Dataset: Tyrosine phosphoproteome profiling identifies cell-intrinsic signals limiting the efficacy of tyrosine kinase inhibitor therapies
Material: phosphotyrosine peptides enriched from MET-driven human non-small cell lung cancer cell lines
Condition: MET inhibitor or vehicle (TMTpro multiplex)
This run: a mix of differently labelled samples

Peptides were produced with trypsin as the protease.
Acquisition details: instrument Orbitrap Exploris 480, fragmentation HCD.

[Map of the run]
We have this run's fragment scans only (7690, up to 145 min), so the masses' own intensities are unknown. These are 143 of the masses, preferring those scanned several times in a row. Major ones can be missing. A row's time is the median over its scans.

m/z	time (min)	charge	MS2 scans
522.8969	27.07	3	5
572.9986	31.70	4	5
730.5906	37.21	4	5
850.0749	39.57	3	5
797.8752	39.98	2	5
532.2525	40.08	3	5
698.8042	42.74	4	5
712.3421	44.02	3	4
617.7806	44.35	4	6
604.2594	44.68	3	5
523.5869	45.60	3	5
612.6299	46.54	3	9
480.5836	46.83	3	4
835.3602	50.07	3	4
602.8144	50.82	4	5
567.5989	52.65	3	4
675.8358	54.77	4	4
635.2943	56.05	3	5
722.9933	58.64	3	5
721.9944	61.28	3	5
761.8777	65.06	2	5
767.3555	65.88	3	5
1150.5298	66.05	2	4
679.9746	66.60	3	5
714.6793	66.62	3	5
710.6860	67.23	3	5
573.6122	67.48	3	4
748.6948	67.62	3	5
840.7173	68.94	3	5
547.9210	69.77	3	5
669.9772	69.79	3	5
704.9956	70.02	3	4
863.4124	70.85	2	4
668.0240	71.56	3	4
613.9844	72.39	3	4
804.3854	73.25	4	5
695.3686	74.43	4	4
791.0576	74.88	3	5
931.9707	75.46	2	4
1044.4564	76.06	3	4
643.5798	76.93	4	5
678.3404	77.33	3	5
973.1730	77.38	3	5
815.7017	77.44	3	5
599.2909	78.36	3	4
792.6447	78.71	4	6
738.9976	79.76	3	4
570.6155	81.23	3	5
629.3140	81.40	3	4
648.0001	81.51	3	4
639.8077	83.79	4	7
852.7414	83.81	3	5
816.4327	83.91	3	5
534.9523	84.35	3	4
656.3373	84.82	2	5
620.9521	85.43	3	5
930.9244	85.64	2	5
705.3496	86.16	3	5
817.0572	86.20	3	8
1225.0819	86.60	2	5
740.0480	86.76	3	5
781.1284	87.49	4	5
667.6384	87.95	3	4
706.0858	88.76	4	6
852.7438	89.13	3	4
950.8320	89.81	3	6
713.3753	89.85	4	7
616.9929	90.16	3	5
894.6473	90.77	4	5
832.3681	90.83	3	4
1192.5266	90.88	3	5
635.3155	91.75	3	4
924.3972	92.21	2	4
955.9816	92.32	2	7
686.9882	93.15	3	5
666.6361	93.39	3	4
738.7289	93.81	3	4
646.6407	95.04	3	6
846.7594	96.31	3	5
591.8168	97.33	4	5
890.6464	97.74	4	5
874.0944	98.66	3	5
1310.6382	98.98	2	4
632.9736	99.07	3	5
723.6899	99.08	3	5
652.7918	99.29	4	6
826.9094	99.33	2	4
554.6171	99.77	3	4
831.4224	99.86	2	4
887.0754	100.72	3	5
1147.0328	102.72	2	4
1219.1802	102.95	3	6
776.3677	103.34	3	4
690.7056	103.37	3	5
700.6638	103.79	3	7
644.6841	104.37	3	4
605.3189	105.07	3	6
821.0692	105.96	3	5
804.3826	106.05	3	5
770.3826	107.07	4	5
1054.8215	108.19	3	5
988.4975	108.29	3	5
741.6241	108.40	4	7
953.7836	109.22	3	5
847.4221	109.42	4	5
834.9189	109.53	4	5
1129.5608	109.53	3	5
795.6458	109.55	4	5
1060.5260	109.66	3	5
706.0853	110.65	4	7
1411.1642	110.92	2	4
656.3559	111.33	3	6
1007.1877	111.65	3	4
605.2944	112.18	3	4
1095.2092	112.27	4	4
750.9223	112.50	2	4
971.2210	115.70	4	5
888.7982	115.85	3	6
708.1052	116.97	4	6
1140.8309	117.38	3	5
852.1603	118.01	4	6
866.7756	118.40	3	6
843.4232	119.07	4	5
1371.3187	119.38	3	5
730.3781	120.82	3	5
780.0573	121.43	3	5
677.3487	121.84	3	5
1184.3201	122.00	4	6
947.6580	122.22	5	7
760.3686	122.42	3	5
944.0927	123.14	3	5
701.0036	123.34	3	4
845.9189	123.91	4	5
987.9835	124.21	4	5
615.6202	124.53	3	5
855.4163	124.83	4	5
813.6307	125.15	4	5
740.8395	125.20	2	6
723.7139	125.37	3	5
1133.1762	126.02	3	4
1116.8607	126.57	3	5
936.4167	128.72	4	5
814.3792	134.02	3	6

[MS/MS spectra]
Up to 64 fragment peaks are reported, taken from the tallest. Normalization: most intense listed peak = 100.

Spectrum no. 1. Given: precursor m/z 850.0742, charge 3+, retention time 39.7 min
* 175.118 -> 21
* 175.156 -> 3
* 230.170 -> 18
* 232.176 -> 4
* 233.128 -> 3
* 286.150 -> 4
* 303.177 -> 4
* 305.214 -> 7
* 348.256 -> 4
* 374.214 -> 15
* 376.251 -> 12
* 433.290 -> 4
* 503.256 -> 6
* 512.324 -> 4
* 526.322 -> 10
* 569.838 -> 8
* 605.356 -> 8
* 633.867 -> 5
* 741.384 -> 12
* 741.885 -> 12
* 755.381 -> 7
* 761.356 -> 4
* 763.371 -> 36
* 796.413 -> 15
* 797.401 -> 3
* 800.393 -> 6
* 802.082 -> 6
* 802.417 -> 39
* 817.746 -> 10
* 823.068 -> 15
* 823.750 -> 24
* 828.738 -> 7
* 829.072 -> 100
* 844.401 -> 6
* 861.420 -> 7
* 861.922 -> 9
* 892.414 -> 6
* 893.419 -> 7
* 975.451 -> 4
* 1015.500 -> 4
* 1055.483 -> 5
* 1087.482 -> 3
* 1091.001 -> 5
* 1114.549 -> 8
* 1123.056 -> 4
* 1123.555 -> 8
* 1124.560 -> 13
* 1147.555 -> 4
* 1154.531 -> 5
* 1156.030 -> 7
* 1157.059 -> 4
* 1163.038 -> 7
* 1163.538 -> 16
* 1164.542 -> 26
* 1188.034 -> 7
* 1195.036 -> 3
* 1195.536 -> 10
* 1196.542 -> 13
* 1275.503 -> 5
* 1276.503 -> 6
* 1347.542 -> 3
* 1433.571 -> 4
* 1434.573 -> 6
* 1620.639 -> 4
Top candidate: [TMTpro]-AGK[TMTpro]GESAGY[Phospho]M[Oxidation]EPYEAQR
Match confidence: very strong
Fragment annotation: 175.118 y1, 286.150 y2-17, 303.177 y2, 305.214 whole tag, 348.256 a1, 374.214 y3, 376.251 b1, 433.290 b3(2+), 503.256 y4, 526.322 b5(2+), 569.838 b6(2+), 605.356 b7(2+), 633.867 b8(2+), 755.381 b9(2+), 763.371 y6, 828.738 precursor-64(3+), 844.401 precursor-17(3+), 892.414 y7, 893.419 b11(2+), 975.451 y8-64, 1275.503 y10-64, 1276.503 y10-64 iso1, 1433.571 y12-64, 1434.573 y12-64 iso1

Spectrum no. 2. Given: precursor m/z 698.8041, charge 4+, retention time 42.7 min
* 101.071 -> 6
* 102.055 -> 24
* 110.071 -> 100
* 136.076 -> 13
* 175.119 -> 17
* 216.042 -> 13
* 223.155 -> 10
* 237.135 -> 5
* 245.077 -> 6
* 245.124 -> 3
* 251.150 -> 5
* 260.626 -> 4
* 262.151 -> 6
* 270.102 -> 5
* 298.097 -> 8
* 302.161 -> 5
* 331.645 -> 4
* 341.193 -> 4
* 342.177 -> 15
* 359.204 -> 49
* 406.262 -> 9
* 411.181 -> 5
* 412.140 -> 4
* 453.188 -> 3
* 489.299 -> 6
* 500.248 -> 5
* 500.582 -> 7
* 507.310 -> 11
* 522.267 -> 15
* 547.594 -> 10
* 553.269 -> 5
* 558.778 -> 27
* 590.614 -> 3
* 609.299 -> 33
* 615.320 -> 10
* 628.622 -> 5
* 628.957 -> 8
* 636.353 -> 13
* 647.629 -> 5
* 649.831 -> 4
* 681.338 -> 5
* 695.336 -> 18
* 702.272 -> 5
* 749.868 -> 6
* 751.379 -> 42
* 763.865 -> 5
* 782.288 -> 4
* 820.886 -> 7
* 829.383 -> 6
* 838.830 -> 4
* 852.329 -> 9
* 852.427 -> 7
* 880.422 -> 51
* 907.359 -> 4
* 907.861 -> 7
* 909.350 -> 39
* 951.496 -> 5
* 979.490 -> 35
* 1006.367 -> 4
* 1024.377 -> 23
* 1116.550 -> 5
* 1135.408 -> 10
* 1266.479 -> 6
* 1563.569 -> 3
Top candidate: [TMTpro]-TTEDEVHIC[Carbamidomethyl]HNQDGY[Phospho]SYPSR
Match confidence: very strong
Fragment annotation: 101.071 Q immonium, 102.055 E immonium, 110.071 H immonium, 136.076 Y immonium, 175.119 y1, 216.042 Y(ph) immonium, 223.155 HI-28 internal, 237.135 VH internal, 245.077 ED internal, 245.124 y2-17, 251.150 HI internal, 262.151 y2, 270.102 C[Carbamidomethyl]H-28 internal, 298.097 C[Carbamidomethyl]H internal, 341.193 y3-18, 342.177 y3-17, 359.204 y3, 406.262 b1, 411.181 HIC[Carbamidomethyl] internal, 412.140 C[Carbamidomethyl]HN internal, 489.299 b2-18, 507.310 b2, 522.267 y4, 547.594 b11(3+), 558.778 b7(2+), 609.299 y5, 615.320 b8(2+), 628.622 b13(3+), 628.957 b13(3+) iso1, 636.353 b3, 647.629 b14(3+), 695.336 b9(2+), 702.272 y11(2+), 751.379 b4, 763.865 b10(2+), 782.288 y12(2+), 820.886 b11(2+), 838.830 y13(2+), 852.329 y6, 852.427 a5, 880.422 b5, 907.359 y14(2+), 907.861 y14(2+) iso1, 909.350 y7, 951.496 a6, 979.490 b6, 1006.367 y8-18, 1024.377 y8, 1116.550 b7, 1135.408 y9-17, 1266.479 y10, 1563.569 y12

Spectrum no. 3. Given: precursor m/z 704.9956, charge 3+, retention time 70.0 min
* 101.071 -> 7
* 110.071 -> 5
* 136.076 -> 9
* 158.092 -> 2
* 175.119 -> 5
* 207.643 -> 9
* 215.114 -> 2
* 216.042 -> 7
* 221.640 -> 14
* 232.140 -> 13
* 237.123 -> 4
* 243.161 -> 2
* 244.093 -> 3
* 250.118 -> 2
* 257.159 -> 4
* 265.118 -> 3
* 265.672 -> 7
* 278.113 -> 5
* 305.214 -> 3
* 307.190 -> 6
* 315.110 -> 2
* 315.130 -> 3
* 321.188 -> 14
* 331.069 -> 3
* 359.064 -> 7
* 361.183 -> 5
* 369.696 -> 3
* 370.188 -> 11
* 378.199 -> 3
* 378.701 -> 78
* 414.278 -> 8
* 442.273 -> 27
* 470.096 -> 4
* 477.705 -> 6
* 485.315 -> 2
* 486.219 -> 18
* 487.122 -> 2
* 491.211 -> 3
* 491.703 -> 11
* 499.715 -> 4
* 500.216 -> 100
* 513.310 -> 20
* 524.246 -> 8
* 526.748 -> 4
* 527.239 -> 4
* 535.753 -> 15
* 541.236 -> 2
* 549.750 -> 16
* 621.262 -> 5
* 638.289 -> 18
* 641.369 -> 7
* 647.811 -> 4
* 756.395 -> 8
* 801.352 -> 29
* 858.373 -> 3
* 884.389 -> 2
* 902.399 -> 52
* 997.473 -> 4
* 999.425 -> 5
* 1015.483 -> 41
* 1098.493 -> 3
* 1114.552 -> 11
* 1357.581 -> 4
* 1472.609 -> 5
Top candidate: [TMTpro]-HAQDY[Phospho]VLTYNYEGR
Match confidence: very strong
Fragment annotation: 101.071 Q immonium, 110.071 H immonium, 136.076 Y immonium, 158.092 y1-17, 175.119 y1, 215.114 y2-17, 216.042 Y(ph) immonium, 221.640 b1(2+), 232.140 y2, 237.123 TY-28 internal, 244.093 QD internal, 250.118 YN-28 internal, 257.159 b2(2+), 265.118 TY internal, 278.113 YN internal, 305.214 whole tag, 315.130 AQD internal, 321.188 b3(2+), 331.069 DY[Phospho]-28 internal, 359.064 DY[Phospho] internal, 361.183 y3, 369.696 b4-18(2+), 370.188 b4-17(2+), 378.199 LTY internal, 378.701 b4(2+), 414.278 a1, 442.273 b1, 485.315 a2, 487.122 QDY[Phospho] internal, 491.211 b5-18(2+), 491.703 b5-17(2+), 500.216 b5(2+), 513.310 b2, 524.246 y4, 541.236 b6-17(2+), 549.750 b6(2+), 621.262 y5-17, 638.289 y5, 641.369 b3, 647.811 b8-18(2+), 756.395 b4, 801.352 y6, 884.389 y7-18, 902.399 y7, 997.473 y8-18, 999.425 b5, 1015.483 y8, 1098.493 b6, 1114.552 y9, 1357.581 y10, 1472.609 y11

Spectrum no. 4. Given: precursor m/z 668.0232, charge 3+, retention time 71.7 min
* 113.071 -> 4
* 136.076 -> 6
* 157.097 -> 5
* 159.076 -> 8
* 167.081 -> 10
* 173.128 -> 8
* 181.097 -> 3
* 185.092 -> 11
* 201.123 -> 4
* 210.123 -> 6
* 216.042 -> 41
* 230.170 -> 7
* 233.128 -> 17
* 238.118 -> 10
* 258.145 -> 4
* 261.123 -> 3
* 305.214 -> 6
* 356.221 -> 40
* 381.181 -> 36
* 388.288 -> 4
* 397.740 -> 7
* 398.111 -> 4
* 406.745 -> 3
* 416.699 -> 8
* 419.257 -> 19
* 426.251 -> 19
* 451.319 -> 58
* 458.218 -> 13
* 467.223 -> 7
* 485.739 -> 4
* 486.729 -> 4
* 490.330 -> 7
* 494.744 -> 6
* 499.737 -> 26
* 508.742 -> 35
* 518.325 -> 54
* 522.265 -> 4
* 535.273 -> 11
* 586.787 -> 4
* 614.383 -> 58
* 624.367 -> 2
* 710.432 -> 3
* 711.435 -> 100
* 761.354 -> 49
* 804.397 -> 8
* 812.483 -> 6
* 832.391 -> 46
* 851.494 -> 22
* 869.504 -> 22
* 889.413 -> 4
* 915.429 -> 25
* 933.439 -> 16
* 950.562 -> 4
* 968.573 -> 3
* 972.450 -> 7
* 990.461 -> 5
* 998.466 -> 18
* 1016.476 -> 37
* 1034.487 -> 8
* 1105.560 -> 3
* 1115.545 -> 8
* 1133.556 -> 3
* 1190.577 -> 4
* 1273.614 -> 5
Top candidate: [TMTpro]-NVY[Phospho]ATTVGTPYK[TMTpro]
Match confidence: very strong
Fragment annotation: 136.076 Y immonium, 157.097 VG internal, 159.076 GT internal, 173.128 TV-28 internal, 201.123 TV internal, 216.042 Y(ph) immonium, 233.128 PY-28 internal, 258.145 TVG internal, 261.123 PY internal, 305.214 whole tag, 356.221 y3(2+), 397.740 y4-18(2+), 406.745 y4(2+), 419.257 b1, 426.251 y5-18(2+), 451.319 y1, 490.330 a2, 518.325 b2, 614.383 y2, 711.435 y3, 761.354 b3, 804.397 a4, 812.483 y4, 832.391 b4, 851.494 y5-18, 869.504 y5, 915.429 b5-18, 933.439 b5, 950.562 y6-18, 968.573 y6, 1016.476 b6-18, 1034.487 b6, 1105.560 a7, 1115.545 b7-18, 1133.556 b7, 1190.577 b8, 1273.614 b9-18

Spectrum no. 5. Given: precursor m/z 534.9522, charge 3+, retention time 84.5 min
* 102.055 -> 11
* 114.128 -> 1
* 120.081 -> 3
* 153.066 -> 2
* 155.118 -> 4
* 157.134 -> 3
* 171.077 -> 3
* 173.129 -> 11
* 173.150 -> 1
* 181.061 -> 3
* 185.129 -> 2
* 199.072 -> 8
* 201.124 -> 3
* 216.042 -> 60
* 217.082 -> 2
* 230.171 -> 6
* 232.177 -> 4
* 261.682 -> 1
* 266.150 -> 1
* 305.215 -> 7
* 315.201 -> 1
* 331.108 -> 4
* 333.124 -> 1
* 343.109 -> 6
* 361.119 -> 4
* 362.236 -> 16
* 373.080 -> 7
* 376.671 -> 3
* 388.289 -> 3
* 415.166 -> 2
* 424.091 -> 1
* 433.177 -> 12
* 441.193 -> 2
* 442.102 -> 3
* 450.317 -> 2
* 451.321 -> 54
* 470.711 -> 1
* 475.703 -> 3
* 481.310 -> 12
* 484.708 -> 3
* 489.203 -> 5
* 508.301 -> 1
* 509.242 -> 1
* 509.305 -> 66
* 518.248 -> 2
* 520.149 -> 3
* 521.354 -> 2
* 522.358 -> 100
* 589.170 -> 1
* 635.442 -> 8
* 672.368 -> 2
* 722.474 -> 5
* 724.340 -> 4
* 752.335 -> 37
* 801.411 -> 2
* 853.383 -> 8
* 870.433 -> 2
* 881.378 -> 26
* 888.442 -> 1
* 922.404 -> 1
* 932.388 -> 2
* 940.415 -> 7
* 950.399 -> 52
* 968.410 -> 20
Top candidate: [TMTpro]-GFY[Phospho]ESLAK[TMTpro]
Match confidence: very strong
Fragment annotation: 102.055 E immonium, 120.081 F immonium, 157.134 LA-28 internal, 173.129 SL-28 internal, 185.129 LA internal, 199.072 ES-18 internal, 201.124 SL internal, 216.042 Y(ph) immonium, 217.082 ES internal, 261.682 y2(2+), 305.215 whole tag, 362.236 b1, 373.080 Y[Phospho]E internal, 451.321 y1, 481.310 a2, 509.305 b2, 520.149 FY[Phospho]E internal, 522.358 y2, 635.442 y3, 722.474 y4, 724.340 a3, 752.335 b3, 853.383 a4, 881.378 b4, 940.415 a5, 950.399 b5-18, 968.410 b5

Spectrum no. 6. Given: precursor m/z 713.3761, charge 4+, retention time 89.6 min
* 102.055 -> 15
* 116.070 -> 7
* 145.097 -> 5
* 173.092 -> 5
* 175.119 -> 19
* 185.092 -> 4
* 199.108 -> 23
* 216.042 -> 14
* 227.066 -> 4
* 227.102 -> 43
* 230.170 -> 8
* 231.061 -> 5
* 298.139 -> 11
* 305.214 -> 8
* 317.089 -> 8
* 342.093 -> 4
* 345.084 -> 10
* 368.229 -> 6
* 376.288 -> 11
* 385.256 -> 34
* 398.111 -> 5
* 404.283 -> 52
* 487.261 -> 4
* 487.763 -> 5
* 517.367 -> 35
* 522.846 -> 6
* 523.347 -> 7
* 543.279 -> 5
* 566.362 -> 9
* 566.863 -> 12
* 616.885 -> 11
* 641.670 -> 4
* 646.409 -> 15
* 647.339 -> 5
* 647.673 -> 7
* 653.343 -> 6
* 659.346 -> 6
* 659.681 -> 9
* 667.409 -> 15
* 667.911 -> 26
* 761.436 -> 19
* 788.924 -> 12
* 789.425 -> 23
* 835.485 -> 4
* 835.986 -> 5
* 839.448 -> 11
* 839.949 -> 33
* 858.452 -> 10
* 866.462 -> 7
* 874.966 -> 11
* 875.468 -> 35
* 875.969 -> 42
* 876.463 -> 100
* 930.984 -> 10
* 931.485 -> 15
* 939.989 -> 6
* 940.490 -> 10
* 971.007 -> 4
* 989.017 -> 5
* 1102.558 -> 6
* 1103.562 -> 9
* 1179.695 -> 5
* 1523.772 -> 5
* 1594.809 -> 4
Top candidate: [TMTpro]-VLEDDPEATY[Phospho]TTSGGK[TMTpro]IPIR
Match confidence: very strong
Fragment annotation: 102.055 E immonium, 145.097 AT-28 internal, 173.092 AT internal, 175.119 y1, 199.108 PE-28 internal, 216.042 Y(ph) immonium, 227.102 PE internal, 231.061 DD internal, 298.139 PEA internal, 305.214 whole tag, 317.089 TY[Phospho]-28 internal, 345.084 TY[Phospho] internal, 368.229 y3-17, 376.288 a1, 385.256 y3, 404.283 b1, 517.367 b2, 522.846 y7(2+), 523.347 y7(2+) iso1, 566.362 y8(2+), 566.863 y8(2+) iso1, 616.885 y9(2+), 646.409 b3, 667.409 y10(2+), 761.436 b4, 788.924 y11(2+), 789.425 y11(2+) iso1, 839.448 y12(2+), 858.452 b5-18, 874.966 y13(2+), 876.463 b5, 1102.558 b7

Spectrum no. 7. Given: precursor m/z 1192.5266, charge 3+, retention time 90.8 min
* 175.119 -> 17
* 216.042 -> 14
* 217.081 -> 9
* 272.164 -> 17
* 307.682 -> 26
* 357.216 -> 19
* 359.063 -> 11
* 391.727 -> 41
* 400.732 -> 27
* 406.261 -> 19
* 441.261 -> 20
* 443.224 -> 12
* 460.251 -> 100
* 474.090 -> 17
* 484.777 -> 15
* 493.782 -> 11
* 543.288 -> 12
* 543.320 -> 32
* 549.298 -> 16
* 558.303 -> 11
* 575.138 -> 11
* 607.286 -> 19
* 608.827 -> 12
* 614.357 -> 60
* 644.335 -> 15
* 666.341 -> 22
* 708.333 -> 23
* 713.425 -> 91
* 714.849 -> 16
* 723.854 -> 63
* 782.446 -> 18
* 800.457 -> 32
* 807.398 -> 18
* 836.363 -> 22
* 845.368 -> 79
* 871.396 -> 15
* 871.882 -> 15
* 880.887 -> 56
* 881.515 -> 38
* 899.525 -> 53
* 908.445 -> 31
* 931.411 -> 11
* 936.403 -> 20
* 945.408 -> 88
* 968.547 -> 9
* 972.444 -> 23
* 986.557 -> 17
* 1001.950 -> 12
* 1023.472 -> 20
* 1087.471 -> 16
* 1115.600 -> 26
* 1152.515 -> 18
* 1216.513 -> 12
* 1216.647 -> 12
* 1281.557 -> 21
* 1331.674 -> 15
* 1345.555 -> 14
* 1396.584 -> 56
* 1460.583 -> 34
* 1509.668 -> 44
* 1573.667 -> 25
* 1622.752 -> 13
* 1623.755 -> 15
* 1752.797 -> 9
Top candidate: [TMTpro]-THAVSVSETDDY[Phospho]AEIIDEEDTYTM[Oxidation]PSTR
Match confidence: very strong
Fragment annotation: 175.119 y1, 216.042 Y(ph) immonium, 217.081 SE internal, 272.164 b2(2+), 307.682 b3(2+), 357.216 b4(2+), 359.063 DY[Phospho] internal, 391.727 b5-18(2+), 400.732 b5(2+), 406.261 b1, 441.261 b6-18(2+), 443.224 y4-17, 460.251 y4, 474.090 DDY[Phospho] internal, 484.777 b7-18(2+), 493.782 b7(2+), 543.288 y5-64, 543.320 b2, 549.298 b8-18(2+), 558.303 b8(2+), 575.138 TDDY[Phospho] internal, 607.286 y5, 608.827 b9(2+), 614.357 b3, 644.335 y6-64, 666.341 b10(2+), 708.333 y6, 713.425 b4, 714.849 b11-18(2+), 723.854 b11(2+), 782.446 b5-18, 800.457 b5, 807.398 y7-64, 836.363 b12-18(2+), 845.368 b12(2+), 871.396 y7, 871.882 b13-18(2+), 880.887 b13(2+), 881.515 b6-18, 899.525 b6, 908.445 y8-64, 936.403 b14-18(2+), 945.408 b14(2+), 968.547 b7-18, 972.444 y8, 986.557 b7, 1001.950 b15(2+), 1023.472 y9-64, 1087.471 y9, 1115.600 b8, 1152.515 y10-64, 1216.513 y10, 1216.647 b9, 1281.557 y11-64, 1331.674 b10, 1345.555 y11, 1396.584 y12-64, 1460.583 y12, 1509.668 y13-64, 1573.667 y13, 1622.752 y14-64, 1623.755 y14-64 iso1

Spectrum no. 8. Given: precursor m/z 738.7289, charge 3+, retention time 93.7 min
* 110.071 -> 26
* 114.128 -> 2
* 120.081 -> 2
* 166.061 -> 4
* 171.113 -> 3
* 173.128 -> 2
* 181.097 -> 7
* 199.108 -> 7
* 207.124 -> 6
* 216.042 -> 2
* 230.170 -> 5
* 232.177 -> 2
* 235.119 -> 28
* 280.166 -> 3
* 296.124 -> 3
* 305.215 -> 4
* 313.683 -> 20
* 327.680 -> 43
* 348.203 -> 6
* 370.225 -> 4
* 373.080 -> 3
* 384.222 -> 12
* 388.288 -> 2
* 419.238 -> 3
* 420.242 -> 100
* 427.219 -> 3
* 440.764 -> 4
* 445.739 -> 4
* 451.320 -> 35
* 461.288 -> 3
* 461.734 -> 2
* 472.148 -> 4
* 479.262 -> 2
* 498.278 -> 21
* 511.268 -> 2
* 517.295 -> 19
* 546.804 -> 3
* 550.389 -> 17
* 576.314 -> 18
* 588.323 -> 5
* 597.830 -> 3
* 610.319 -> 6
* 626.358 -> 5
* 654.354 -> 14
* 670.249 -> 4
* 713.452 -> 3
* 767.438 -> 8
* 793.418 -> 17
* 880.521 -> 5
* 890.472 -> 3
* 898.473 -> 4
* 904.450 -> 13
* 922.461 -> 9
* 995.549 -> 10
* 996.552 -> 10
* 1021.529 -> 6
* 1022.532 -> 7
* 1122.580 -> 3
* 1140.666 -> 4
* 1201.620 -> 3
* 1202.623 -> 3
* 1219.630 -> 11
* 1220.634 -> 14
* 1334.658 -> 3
Top candidate: [TMTpro]-DPHLLDPTVEY[Phospho]VK[TMTpro]
Match confidence: very strong
Fragment annotation: 110.071 H immonium, 171.113 PT-28 internal, 181.097 PT-18 internal, 199.108 PT internal, 207.124 PH-28 internal, 216.042 Y(ph) immonium, 235.119 PH internal, 305.215 whole tag, 327.680 b3(2+), 348.203 PHL internal, 373.080 EY[Phospho] internal, 384.222 b4(2+), 420.242 b1, 427.219 LDPT internal, 440.764 b5(2+), 451.320 y1, 461.288 PHLL internal, 461.734 y4(2+), 472.148 VEY[Phospho] internal, 479.262 HLLD internal, 498.278 b6(2+), 511.268 y5(2+), 517.295 b2, 546.804 b7(2+), 550.389 y2, 576.314 PHLLD internal, 588.323 b8-18(2+), 610.319 y7(2+), 626.358 a3, 654.354 b3, 670.249 PTVEY[Phospho] internal, 767.438 b4, 793.418 y3, 880.521 b5, 904.450 y4-18, 922.461 y4, 995.549 b6, 996.552 b6 iso1, 1021.529 y5, 1022.532 y5 iso1, 1122.580 y6, 1201.620 y7-18, 1202.623 y7-18 iso1, 1219.630 y7, 1220.634 y7 iso1, 1334.658 y8

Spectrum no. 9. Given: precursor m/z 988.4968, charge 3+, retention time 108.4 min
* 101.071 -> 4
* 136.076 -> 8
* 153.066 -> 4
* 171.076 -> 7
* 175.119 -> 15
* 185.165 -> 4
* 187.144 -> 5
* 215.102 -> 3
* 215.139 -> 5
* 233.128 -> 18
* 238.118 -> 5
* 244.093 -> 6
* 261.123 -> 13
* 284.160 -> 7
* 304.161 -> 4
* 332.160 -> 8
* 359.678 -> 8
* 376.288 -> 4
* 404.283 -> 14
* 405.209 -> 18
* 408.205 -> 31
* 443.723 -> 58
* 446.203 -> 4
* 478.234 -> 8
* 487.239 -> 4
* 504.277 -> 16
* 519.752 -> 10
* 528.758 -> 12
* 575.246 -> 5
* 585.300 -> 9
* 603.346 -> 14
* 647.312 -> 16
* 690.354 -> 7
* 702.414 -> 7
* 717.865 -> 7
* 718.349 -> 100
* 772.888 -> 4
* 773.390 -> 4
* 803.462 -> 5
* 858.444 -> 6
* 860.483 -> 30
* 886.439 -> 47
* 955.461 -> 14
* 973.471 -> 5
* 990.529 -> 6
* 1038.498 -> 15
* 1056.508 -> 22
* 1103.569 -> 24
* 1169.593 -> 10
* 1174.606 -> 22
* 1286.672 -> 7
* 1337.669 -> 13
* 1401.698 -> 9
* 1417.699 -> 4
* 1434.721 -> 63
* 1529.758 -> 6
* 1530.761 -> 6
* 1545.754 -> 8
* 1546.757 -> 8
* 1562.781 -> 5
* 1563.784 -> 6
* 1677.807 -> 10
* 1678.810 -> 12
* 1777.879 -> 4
Top candidate: [TMTpro]-VY[Phospho]APASTLVDQPYANEGTVVVTER
Match confidence: very strong
Fragment annotation: 101.071 Q immonium, 136.076 Y immonium, 175.119 y1, 187.144 TL-28 internal, 215.102 VD internal, 215.139 TL internal, 233.128 PY-28 internal, 244.093 DQ internal, 261.123 PY internal, 304.161 y2, 332.160 PYA internal, 376.288 a1, 404.283 b1, 405.209 y3, 446.203 PYAN internal, 504.277 y4, 575.246 PYANE internal, 603.346 y5, 647.312 b2, 690.354 a3, 702.414 y6, 717.865 y13(2+), 718.349 b3, 772.888 y14-18(2+), 773.390 y14-18(2+) iso1, 803.462 y7, 858.444 a5, 860.483 y8, 886.439 b5, 955.461 b6-18, 973.471 b6, 1056.508 b7-18, 1103.569 y10, 1169.593 b8-18, 1174.606 y11, 1286.672 b9, 1337.669 y12, 1401.698 b10, 1417.699 y13-17, 1434.721 y13, 1529.758 b11, 1530.761 b11 iso1, 1545.754 y14-17, 1546.757 y14-17 iso1, 1562.781 y14, 1563.784 y14 iso1, 1677.807 y15, 1678.810 y15 iso1

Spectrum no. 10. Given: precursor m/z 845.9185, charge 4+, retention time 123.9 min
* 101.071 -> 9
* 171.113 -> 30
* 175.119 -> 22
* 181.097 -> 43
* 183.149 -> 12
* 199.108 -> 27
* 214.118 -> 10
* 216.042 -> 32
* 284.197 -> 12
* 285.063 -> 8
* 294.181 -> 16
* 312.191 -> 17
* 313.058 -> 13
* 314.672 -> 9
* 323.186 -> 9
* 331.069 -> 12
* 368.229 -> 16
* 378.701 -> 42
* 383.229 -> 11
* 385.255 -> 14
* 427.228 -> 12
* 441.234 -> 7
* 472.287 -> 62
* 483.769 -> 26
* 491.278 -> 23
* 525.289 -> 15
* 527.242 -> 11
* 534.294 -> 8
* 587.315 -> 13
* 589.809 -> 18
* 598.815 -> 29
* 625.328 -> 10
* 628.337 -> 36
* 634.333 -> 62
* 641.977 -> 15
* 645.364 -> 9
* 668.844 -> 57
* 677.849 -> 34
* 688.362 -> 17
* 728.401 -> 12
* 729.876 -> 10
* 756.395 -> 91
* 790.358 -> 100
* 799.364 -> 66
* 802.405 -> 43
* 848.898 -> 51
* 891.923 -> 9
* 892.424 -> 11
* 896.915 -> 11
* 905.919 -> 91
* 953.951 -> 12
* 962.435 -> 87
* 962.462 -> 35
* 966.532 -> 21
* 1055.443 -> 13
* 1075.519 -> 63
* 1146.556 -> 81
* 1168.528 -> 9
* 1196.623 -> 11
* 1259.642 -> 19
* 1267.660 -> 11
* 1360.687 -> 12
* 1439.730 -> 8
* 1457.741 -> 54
Top candidate: [TMTpro]-ADHQPLTEASY[Phospho]VNLPTIALC[Carbamidomethyl]NTDSPLR
Match confidence: very strong
Fragment annotation: 101.071 Q immonium, 171.113 PT-28 internal, 175.119 y1, 181.097 PT-18 internal, 199.108 PT internal, 214.118 VN internal, 216.042 Y(ph) immonium, 294.181 PLT-18 internal, 312.191 PLT internal, 313.058 SY[Phospho]-18 internal, 314.672 b3(2+), 331.069 SY[Phospho] internal, 368.229 y3-17, 378.701 b4(2+), 383.229 PTIA internal, 385.255 y3, 427.228 b5(2+), 441.234 PLTE internal, 472.287 y4, 483.769 b6(2+), 491.278 b2, 525.289 b7-18(2+), 534.294 b7(2+), 587.315 y5, 589.809 b8-18(2+), 598.815 b8(2+), 625.328 b9-18(2+), 628.337 b3, 634.333 b9(2+), 668.844 b10-18(2+), 677.849 b10(2+), 688.362 y6, 728.401 a4, 756.395 b4, 790.358 b11-18(2+), 799.364 b11(2+), 802.405 y7, 848.898 b12(2+), 896.915 b13-18(2+), 905.919 b13(2+), 953.951 b14-17(2+), 962.435 y8, 962.462 b14(2+), 966.532 b6, 1075.519 y9, 1146.556 y10, 1196.623 b8, 1259.642 y11, 1267.660 b9, 1360.687 y12, 1439.730 y13-18, 1457.741 y13

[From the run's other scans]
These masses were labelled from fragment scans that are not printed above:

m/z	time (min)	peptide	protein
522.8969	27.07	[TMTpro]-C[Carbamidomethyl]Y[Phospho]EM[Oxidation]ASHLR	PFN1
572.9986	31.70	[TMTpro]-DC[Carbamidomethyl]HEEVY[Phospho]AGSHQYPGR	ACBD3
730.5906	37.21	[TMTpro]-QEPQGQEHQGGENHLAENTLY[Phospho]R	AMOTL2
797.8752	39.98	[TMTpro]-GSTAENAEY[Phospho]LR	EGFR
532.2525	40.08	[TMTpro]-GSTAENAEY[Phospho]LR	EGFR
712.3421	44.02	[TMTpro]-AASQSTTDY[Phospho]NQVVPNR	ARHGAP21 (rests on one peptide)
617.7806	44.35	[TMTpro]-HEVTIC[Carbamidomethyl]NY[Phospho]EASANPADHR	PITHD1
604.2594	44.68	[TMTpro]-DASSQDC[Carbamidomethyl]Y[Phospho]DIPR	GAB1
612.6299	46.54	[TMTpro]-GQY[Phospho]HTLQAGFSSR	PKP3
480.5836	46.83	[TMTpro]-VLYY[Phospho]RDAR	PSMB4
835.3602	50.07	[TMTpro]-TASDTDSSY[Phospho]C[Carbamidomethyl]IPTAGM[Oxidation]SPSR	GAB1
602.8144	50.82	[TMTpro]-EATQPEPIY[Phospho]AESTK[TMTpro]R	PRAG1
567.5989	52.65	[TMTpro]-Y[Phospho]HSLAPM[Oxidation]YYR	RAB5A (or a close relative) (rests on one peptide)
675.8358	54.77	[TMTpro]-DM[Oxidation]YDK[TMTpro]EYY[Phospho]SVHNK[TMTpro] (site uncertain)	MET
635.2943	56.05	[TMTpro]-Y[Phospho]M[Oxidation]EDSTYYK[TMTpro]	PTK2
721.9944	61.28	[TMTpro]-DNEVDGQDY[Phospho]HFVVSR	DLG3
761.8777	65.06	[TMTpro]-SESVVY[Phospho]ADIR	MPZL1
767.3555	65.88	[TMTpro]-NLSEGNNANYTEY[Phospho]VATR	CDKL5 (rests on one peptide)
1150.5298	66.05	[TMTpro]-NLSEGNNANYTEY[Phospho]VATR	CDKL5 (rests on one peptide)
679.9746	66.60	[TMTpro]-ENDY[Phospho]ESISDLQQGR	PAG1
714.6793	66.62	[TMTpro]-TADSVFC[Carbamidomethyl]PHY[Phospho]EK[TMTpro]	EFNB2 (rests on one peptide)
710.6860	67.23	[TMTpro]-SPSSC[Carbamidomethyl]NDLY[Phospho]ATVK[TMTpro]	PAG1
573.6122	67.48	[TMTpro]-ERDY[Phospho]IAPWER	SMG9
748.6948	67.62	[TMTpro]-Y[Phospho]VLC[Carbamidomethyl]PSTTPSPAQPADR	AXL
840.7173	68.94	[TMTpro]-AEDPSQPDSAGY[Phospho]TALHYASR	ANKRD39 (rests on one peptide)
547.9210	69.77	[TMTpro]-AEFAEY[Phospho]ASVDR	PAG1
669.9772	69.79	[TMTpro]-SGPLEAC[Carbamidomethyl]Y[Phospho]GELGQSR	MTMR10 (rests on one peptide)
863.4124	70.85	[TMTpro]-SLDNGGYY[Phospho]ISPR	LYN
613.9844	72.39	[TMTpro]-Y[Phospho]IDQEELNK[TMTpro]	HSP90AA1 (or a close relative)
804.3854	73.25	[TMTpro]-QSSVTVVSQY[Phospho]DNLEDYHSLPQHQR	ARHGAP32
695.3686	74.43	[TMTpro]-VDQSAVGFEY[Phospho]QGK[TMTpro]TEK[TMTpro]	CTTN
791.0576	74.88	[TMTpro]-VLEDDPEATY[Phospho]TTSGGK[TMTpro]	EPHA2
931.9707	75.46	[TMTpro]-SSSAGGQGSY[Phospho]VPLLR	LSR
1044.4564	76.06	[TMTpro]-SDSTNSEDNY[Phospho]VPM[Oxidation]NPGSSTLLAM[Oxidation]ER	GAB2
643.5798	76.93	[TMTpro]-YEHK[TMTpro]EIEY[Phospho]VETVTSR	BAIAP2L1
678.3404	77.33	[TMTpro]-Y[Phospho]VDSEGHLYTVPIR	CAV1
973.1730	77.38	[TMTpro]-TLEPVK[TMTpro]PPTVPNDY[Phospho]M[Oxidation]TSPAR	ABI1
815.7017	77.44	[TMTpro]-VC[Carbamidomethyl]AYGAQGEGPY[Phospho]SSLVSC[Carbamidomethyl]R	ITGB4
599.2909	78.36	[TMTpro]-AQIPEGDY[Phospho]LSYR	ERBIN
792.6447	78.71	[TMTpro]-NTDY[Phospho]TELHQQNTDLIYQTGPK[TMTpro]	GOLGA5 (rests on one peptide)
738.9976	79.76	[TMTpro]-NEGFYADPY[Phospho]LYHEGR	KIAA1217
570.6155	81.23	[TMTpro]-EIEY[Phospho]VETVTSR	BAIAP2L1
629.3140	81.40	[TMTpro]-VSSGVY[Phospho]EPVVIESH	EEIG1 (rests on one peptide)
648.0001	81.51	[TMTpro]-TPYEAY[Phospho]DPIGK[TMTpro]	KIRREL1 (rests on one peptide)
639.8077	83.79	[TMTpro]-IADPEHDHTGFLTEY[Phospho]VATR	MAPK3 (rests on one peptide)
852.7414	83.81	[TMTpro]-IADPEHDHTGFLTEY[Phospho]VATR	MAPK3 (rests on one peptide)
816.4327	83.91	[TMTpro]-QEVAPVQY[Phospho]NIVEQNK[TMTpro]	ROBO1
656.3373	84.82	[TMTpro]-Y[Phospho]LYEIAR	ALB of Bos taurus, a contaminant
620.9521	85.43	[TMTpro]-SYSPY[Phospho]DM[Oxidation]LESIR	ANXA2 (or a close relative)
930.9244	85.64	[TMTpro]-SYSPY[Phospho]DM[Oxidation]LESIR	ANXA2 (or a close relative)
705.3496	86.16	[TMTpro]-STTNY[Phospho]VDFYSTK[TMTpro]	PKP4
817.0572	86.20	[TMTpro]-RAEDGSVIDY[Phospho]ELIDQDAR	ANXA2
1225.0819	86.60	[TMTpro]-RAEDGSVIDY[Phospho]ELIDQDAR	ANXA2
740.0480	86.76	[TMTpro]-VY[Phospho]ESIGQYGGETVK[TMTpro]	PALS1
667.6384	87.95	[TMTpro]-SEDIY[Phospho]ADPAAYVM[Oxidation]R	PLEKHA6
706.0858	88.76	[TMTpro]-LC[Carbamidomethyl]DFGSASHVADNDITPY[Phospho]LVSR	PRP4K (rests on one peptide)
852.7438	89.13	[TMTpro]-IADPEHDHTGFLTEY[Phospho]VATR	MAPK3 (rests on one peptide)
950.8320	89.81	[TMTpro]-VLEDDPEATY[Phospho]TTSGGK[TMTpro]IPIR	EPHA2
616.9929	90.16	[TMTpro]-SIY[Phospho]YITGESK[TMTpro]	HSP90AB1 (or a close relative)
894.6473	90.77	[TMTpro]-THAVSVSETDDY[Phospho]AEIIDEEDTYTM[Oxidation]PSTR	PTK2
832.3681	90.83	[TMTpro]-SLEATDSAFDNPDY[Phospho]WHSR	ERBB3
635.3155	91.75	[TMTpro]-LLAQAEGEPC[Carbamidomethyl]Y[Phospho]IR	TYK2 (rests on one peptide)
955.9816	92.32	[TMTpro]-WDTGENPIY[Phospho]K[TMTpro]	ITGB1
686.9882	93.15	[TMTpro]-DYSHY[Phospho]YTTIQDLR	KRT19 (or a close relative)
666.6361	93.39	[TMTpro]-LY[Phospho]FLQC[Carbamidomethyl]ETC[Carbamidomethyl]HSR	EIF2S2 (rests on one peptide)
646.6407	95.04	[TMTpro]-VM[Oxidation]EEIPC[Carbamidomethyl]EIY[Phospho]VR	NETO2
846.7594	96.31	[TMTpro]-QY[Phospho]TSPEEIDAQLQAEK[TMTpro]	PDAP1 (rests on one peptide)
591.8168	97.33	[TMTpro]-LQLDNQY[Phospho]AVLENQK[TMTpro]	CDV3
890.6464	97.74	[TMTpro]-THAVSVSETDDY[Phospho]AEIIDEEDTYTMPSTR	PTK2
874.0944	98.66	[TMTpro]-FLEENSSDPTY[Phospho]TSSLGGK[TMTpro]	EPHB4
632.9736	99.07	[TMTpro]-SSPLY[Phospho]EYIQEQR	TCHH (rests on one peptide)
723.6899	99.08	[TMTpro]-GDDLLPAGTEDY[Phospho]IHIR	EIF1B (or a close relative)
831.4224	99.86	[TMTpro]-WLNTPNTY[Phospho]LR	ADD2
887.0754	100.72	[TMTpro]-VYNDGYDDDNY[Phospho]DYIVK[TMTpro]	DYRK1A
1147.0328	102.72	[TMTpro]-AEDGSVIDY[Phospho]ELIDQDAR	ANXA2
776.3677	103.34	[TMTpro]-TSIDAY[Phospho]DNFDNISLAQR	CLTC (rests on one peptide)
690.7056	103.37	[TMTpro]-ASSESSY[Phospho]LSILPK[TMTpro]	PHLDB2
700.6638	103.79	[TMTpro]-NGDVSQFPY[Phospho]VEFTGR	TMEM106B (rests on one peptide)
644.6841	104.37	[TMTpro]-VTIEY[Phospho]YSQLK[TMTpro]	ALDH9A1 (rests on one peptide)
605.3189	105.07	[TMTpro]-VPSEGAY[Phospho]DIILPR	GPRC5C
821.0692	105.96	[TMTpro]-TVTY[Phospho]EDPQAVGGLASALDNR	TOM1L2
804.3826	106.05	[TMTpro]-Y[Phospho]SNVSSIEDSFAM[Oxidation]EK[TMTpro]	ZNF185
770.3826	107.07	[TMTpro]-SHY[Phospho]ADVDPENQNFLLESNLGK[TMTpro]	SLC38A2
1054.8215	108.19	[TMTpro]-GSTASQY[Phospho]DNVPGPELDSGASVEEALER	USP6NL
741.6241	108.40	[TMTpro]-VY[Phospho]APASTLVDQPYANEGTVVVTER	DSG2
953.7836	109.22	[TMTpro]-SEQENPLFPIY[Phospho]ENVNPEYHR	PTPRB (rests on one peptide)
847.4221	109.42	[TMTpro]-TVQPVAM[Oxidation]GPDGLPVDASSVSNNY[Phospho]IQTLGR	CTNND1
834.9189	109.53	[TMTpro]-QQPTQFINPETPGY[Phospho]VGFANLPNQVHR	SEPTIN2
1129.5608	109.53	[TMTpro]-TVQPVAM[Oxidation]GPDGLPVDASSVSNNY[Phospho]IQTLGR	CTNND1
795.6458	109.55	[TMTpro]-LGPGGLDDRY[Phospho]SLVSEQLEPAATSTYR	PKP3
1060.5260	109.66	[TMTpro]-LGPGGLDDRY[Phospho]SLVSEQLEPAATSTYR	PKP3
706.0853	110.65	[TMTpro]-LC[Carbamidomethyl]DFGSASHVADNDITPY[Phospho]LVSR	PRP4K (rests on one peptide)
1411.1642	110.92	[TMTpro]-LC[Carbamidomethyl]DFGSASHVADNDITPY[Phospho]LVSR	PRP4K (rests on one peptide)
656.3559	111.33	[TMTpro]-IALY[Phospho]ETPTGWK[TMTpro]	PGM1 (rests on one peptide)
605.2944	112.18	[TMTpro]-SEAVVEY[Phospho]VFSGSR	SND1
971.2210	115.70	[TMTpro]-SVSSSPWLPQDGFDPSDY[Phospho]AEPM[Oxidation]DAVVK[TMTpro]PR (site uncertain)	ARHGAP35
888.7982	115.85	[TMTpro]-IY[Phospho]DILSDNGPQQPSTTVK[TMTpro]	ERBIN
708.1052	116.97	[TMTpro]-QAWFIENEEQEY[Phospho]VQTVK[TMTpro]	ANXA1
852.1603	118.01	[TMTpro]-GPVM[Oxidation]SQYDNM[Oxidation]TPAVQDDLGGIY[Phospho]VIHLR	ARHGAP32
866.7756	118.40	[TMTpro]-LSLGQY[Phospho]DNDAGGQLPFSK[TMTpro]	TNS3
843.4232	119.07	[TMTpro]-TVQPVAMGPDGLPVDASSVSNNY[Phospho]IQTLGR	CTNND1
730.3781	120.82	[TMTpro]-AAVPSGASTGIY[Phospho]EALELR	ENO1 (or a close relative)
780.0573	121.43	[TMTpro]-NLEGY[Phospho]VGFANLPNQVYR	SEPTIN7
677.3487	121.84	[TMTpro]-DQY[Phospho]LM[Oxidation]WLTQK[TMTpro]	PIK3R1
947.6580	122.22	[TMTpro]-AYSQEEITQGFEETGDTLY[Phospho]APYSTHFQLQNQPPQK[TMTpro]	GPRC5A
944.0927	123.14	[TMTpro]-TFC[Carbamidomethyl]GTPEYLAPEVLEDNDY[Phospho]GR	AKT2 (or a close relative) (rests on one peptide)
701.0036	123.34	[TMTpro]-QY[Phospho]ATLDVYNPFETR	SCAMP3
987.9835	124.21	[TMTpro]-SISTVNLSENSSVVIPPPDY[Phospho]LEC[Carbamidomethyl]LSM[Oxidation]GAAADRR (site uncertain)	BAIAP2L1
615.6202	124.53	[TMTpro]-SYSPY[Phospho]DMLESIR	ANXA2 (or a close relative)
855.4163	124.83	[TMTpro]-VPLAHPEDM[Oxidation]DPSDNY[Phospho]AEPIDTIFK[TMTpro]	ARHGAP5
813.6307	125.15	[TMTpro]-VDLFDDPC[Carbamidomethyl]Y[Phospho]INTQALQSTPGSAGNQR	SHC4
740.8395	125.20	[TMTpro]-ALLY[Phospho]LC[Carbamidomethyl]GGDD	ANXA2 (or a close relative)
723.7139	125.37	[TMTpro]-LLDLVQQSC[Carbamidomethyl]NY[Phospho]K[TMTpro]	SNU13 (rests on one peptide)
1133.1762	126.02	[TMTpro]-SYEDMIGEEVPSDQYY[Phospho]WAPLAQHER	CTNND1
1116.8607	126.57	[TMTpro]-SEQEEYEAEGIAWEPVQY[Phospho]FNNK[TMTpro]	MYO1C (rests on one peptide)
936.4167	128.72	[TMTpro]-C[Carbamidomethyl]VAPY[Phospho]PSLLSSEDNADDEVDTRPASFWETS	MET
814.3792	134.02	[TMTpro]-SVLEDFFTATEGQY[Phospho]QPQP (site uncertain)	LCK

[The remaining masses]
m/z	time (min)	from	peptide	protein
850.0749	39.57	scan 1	[TMTpro]-AGK[TMTpro]GESAGY[Phospho]M[Oxidation]EPYEAQR	SHB
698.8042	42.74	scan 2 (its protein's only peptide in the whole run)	[TMTpro]-TTEDEVHIC[Carbamidomethyl]HNQDGY[Phospho]SYPSR	LDLR (rests on one peptide)
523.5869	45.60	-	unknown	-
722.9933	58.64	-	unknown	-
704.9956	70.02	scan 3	[TMTpro]-HAQDY[Phospho]VLTYNYEGR	DSC2
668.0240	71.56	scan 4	[TMTpro]-NVY[Phospho]ATTVGTPYK[TMTpro]	GOLGA4
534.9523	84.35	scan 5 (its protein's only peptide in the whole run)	[TMTpro]-GFY[Phospho]ESLAK[TMTpro]	PLEKHA1 (rests on one peptide)
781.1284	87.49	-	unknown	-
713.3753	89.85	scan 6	[TMTpro]-VLEDDPEATY[Phospho]TTSGGK[TMTpro]IPIR	EPHA2
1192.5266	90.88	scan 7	[TMTpro]-THAVSVSETDDY[Phospho]AEIIDEEDTYTM[Oxidation]PSTR	PTK2
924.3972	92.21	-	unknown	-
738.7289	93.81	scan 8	[TMTpro]-DPHLLDPTVEY[Phospho]VK[TMTpro]	BCAR3
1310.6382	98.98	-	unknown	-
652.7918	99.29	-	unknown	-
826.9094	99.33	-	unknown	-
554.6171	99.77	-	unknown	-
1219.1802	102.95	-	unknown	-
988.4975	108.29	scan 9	[TMTpro]-VY[Phospho]APASTLVDQPYANEGTVVVTER	DSG2
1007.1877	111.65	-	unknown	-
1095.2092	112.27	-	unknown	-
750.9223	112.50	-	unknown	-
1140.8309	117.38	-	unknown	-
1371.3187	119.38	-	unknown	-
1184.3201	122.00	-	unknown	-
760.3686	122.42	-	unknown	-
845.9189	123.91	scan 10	[TMTpro]-ADHQPLTEASY[Phospho]VNLPTIALC[Carbamidomethyl]NTDSPLR	RPSA2 (or a close relative)

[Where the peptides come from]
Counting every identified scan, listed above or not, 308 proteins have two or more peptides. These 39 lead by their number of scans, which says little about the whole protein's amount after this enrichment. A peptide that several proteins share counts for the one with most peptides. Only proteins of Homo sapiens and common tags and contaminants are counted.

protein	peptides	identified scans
Catenin delta-1 (CTNND1, O60716)	15	178
Hepatocyte growth factor receptor (MET, P08581)	6	111
Annexin A2 (ANXA2, P07355)	10	105
Erbin (ERBIN, Q96RT1)	11	80
Breast cancer anti-estrogen resistance protein 1 (BCAR1, P56945)	10	76
Cyclin-dependent kinase 1 (CDK1, P06493)	2	76
Neuroblast differentiation-associated protein AHNAK (AHNAK, Q09666)	12	73
Src substrate cortactin (CTTN, Q14247)	11	71
Ephrin type-A receptor 2 (EPHA2, P29317)	10	71
Phosphoprotein associated with glycosphingolipid-enriched microdomains 1 (PAG1, Q9NWQ8)	12	70
SH2 domain-containing adapter protein B (SHB, Q15464)	10	68
Plakophilin-3 (PKP3, Q9Y446)	5	67
Focal adhesion kinase 1 (PTK2, Q05397)	3	63
Tyrosine-protein phosphatase non-receptor type 11 (PTPN11, Q06124)	5	55
Desmoglein-2 (DSG2, Q14126)	3	55
GRB2-associated-binding protein 1 (GAB1, Q13480)	10	53
BAR/IMD domain-containing adapter protein 2-like 1 (BAIAP2L1, Q9UHR4)	7	53
Hepatocyte growth factor-regulated tyrosine kinase substrate (HGS, O14964)	8	51
Tyrosine-protein kinase Lyn (LYN, P07948)	8	51
Tensin-3 (TNS3, Q68CZ2)	6	51
Actin, cytoplasmic 2 (ACTG1, P63261) (or a close relative)	10	46
Ephrin type-B receptor 4 (EPHB4, P54760)	5	44
Lipolysis-stimulated lipoprotein receptor (LSR, Q86X29)	7	43
Epidermal growth factor receptor (EGFR, P00533)	6	43
Phosphoglycerate mutase 1 (PGAM1, P18669)	7	41
Activated CDC42 kinase 1 (TNK2, Q07912)	5	41
Glycogen synthase kinase-3 beta (GSK3B, P49841) (or a close relative)	2	41
Paxillin (PXN, P49023)	6	39
Rho GTPase-activating protein 32 (ARHGAP32, A7KAX9)	9	38
Inactive tyrosine-protein kinase PRAG1 (PRAG1, Q86YV5)	6	38
BAR/IMD domain-containing adapter protein 2 (BAIAP2, Q9UQB8)	6	38
Pleckstrin homology domain-containing family A member 6 (PLEKHA6, Q9Y2H5)	5	38
Plectin (PLEC, Q15149)	6	37
Pleckstrin homology-like domain family B member 2 (PHLDB2, Q86SQ0)	11	36
Lipoma-preferred partner (LPP, Q93052)	5	36
Retinoic acid-induced protein 3 (GPRC5A, Q8NFJ5)	3	36
Keratin, type II cytoskeletal 7 (KRT7, P08729)	4	35
Plakophilin-4 (PKP4, Q99569)	6	34
SHC-transforming protein 1 (SHC1, P29353)	5	34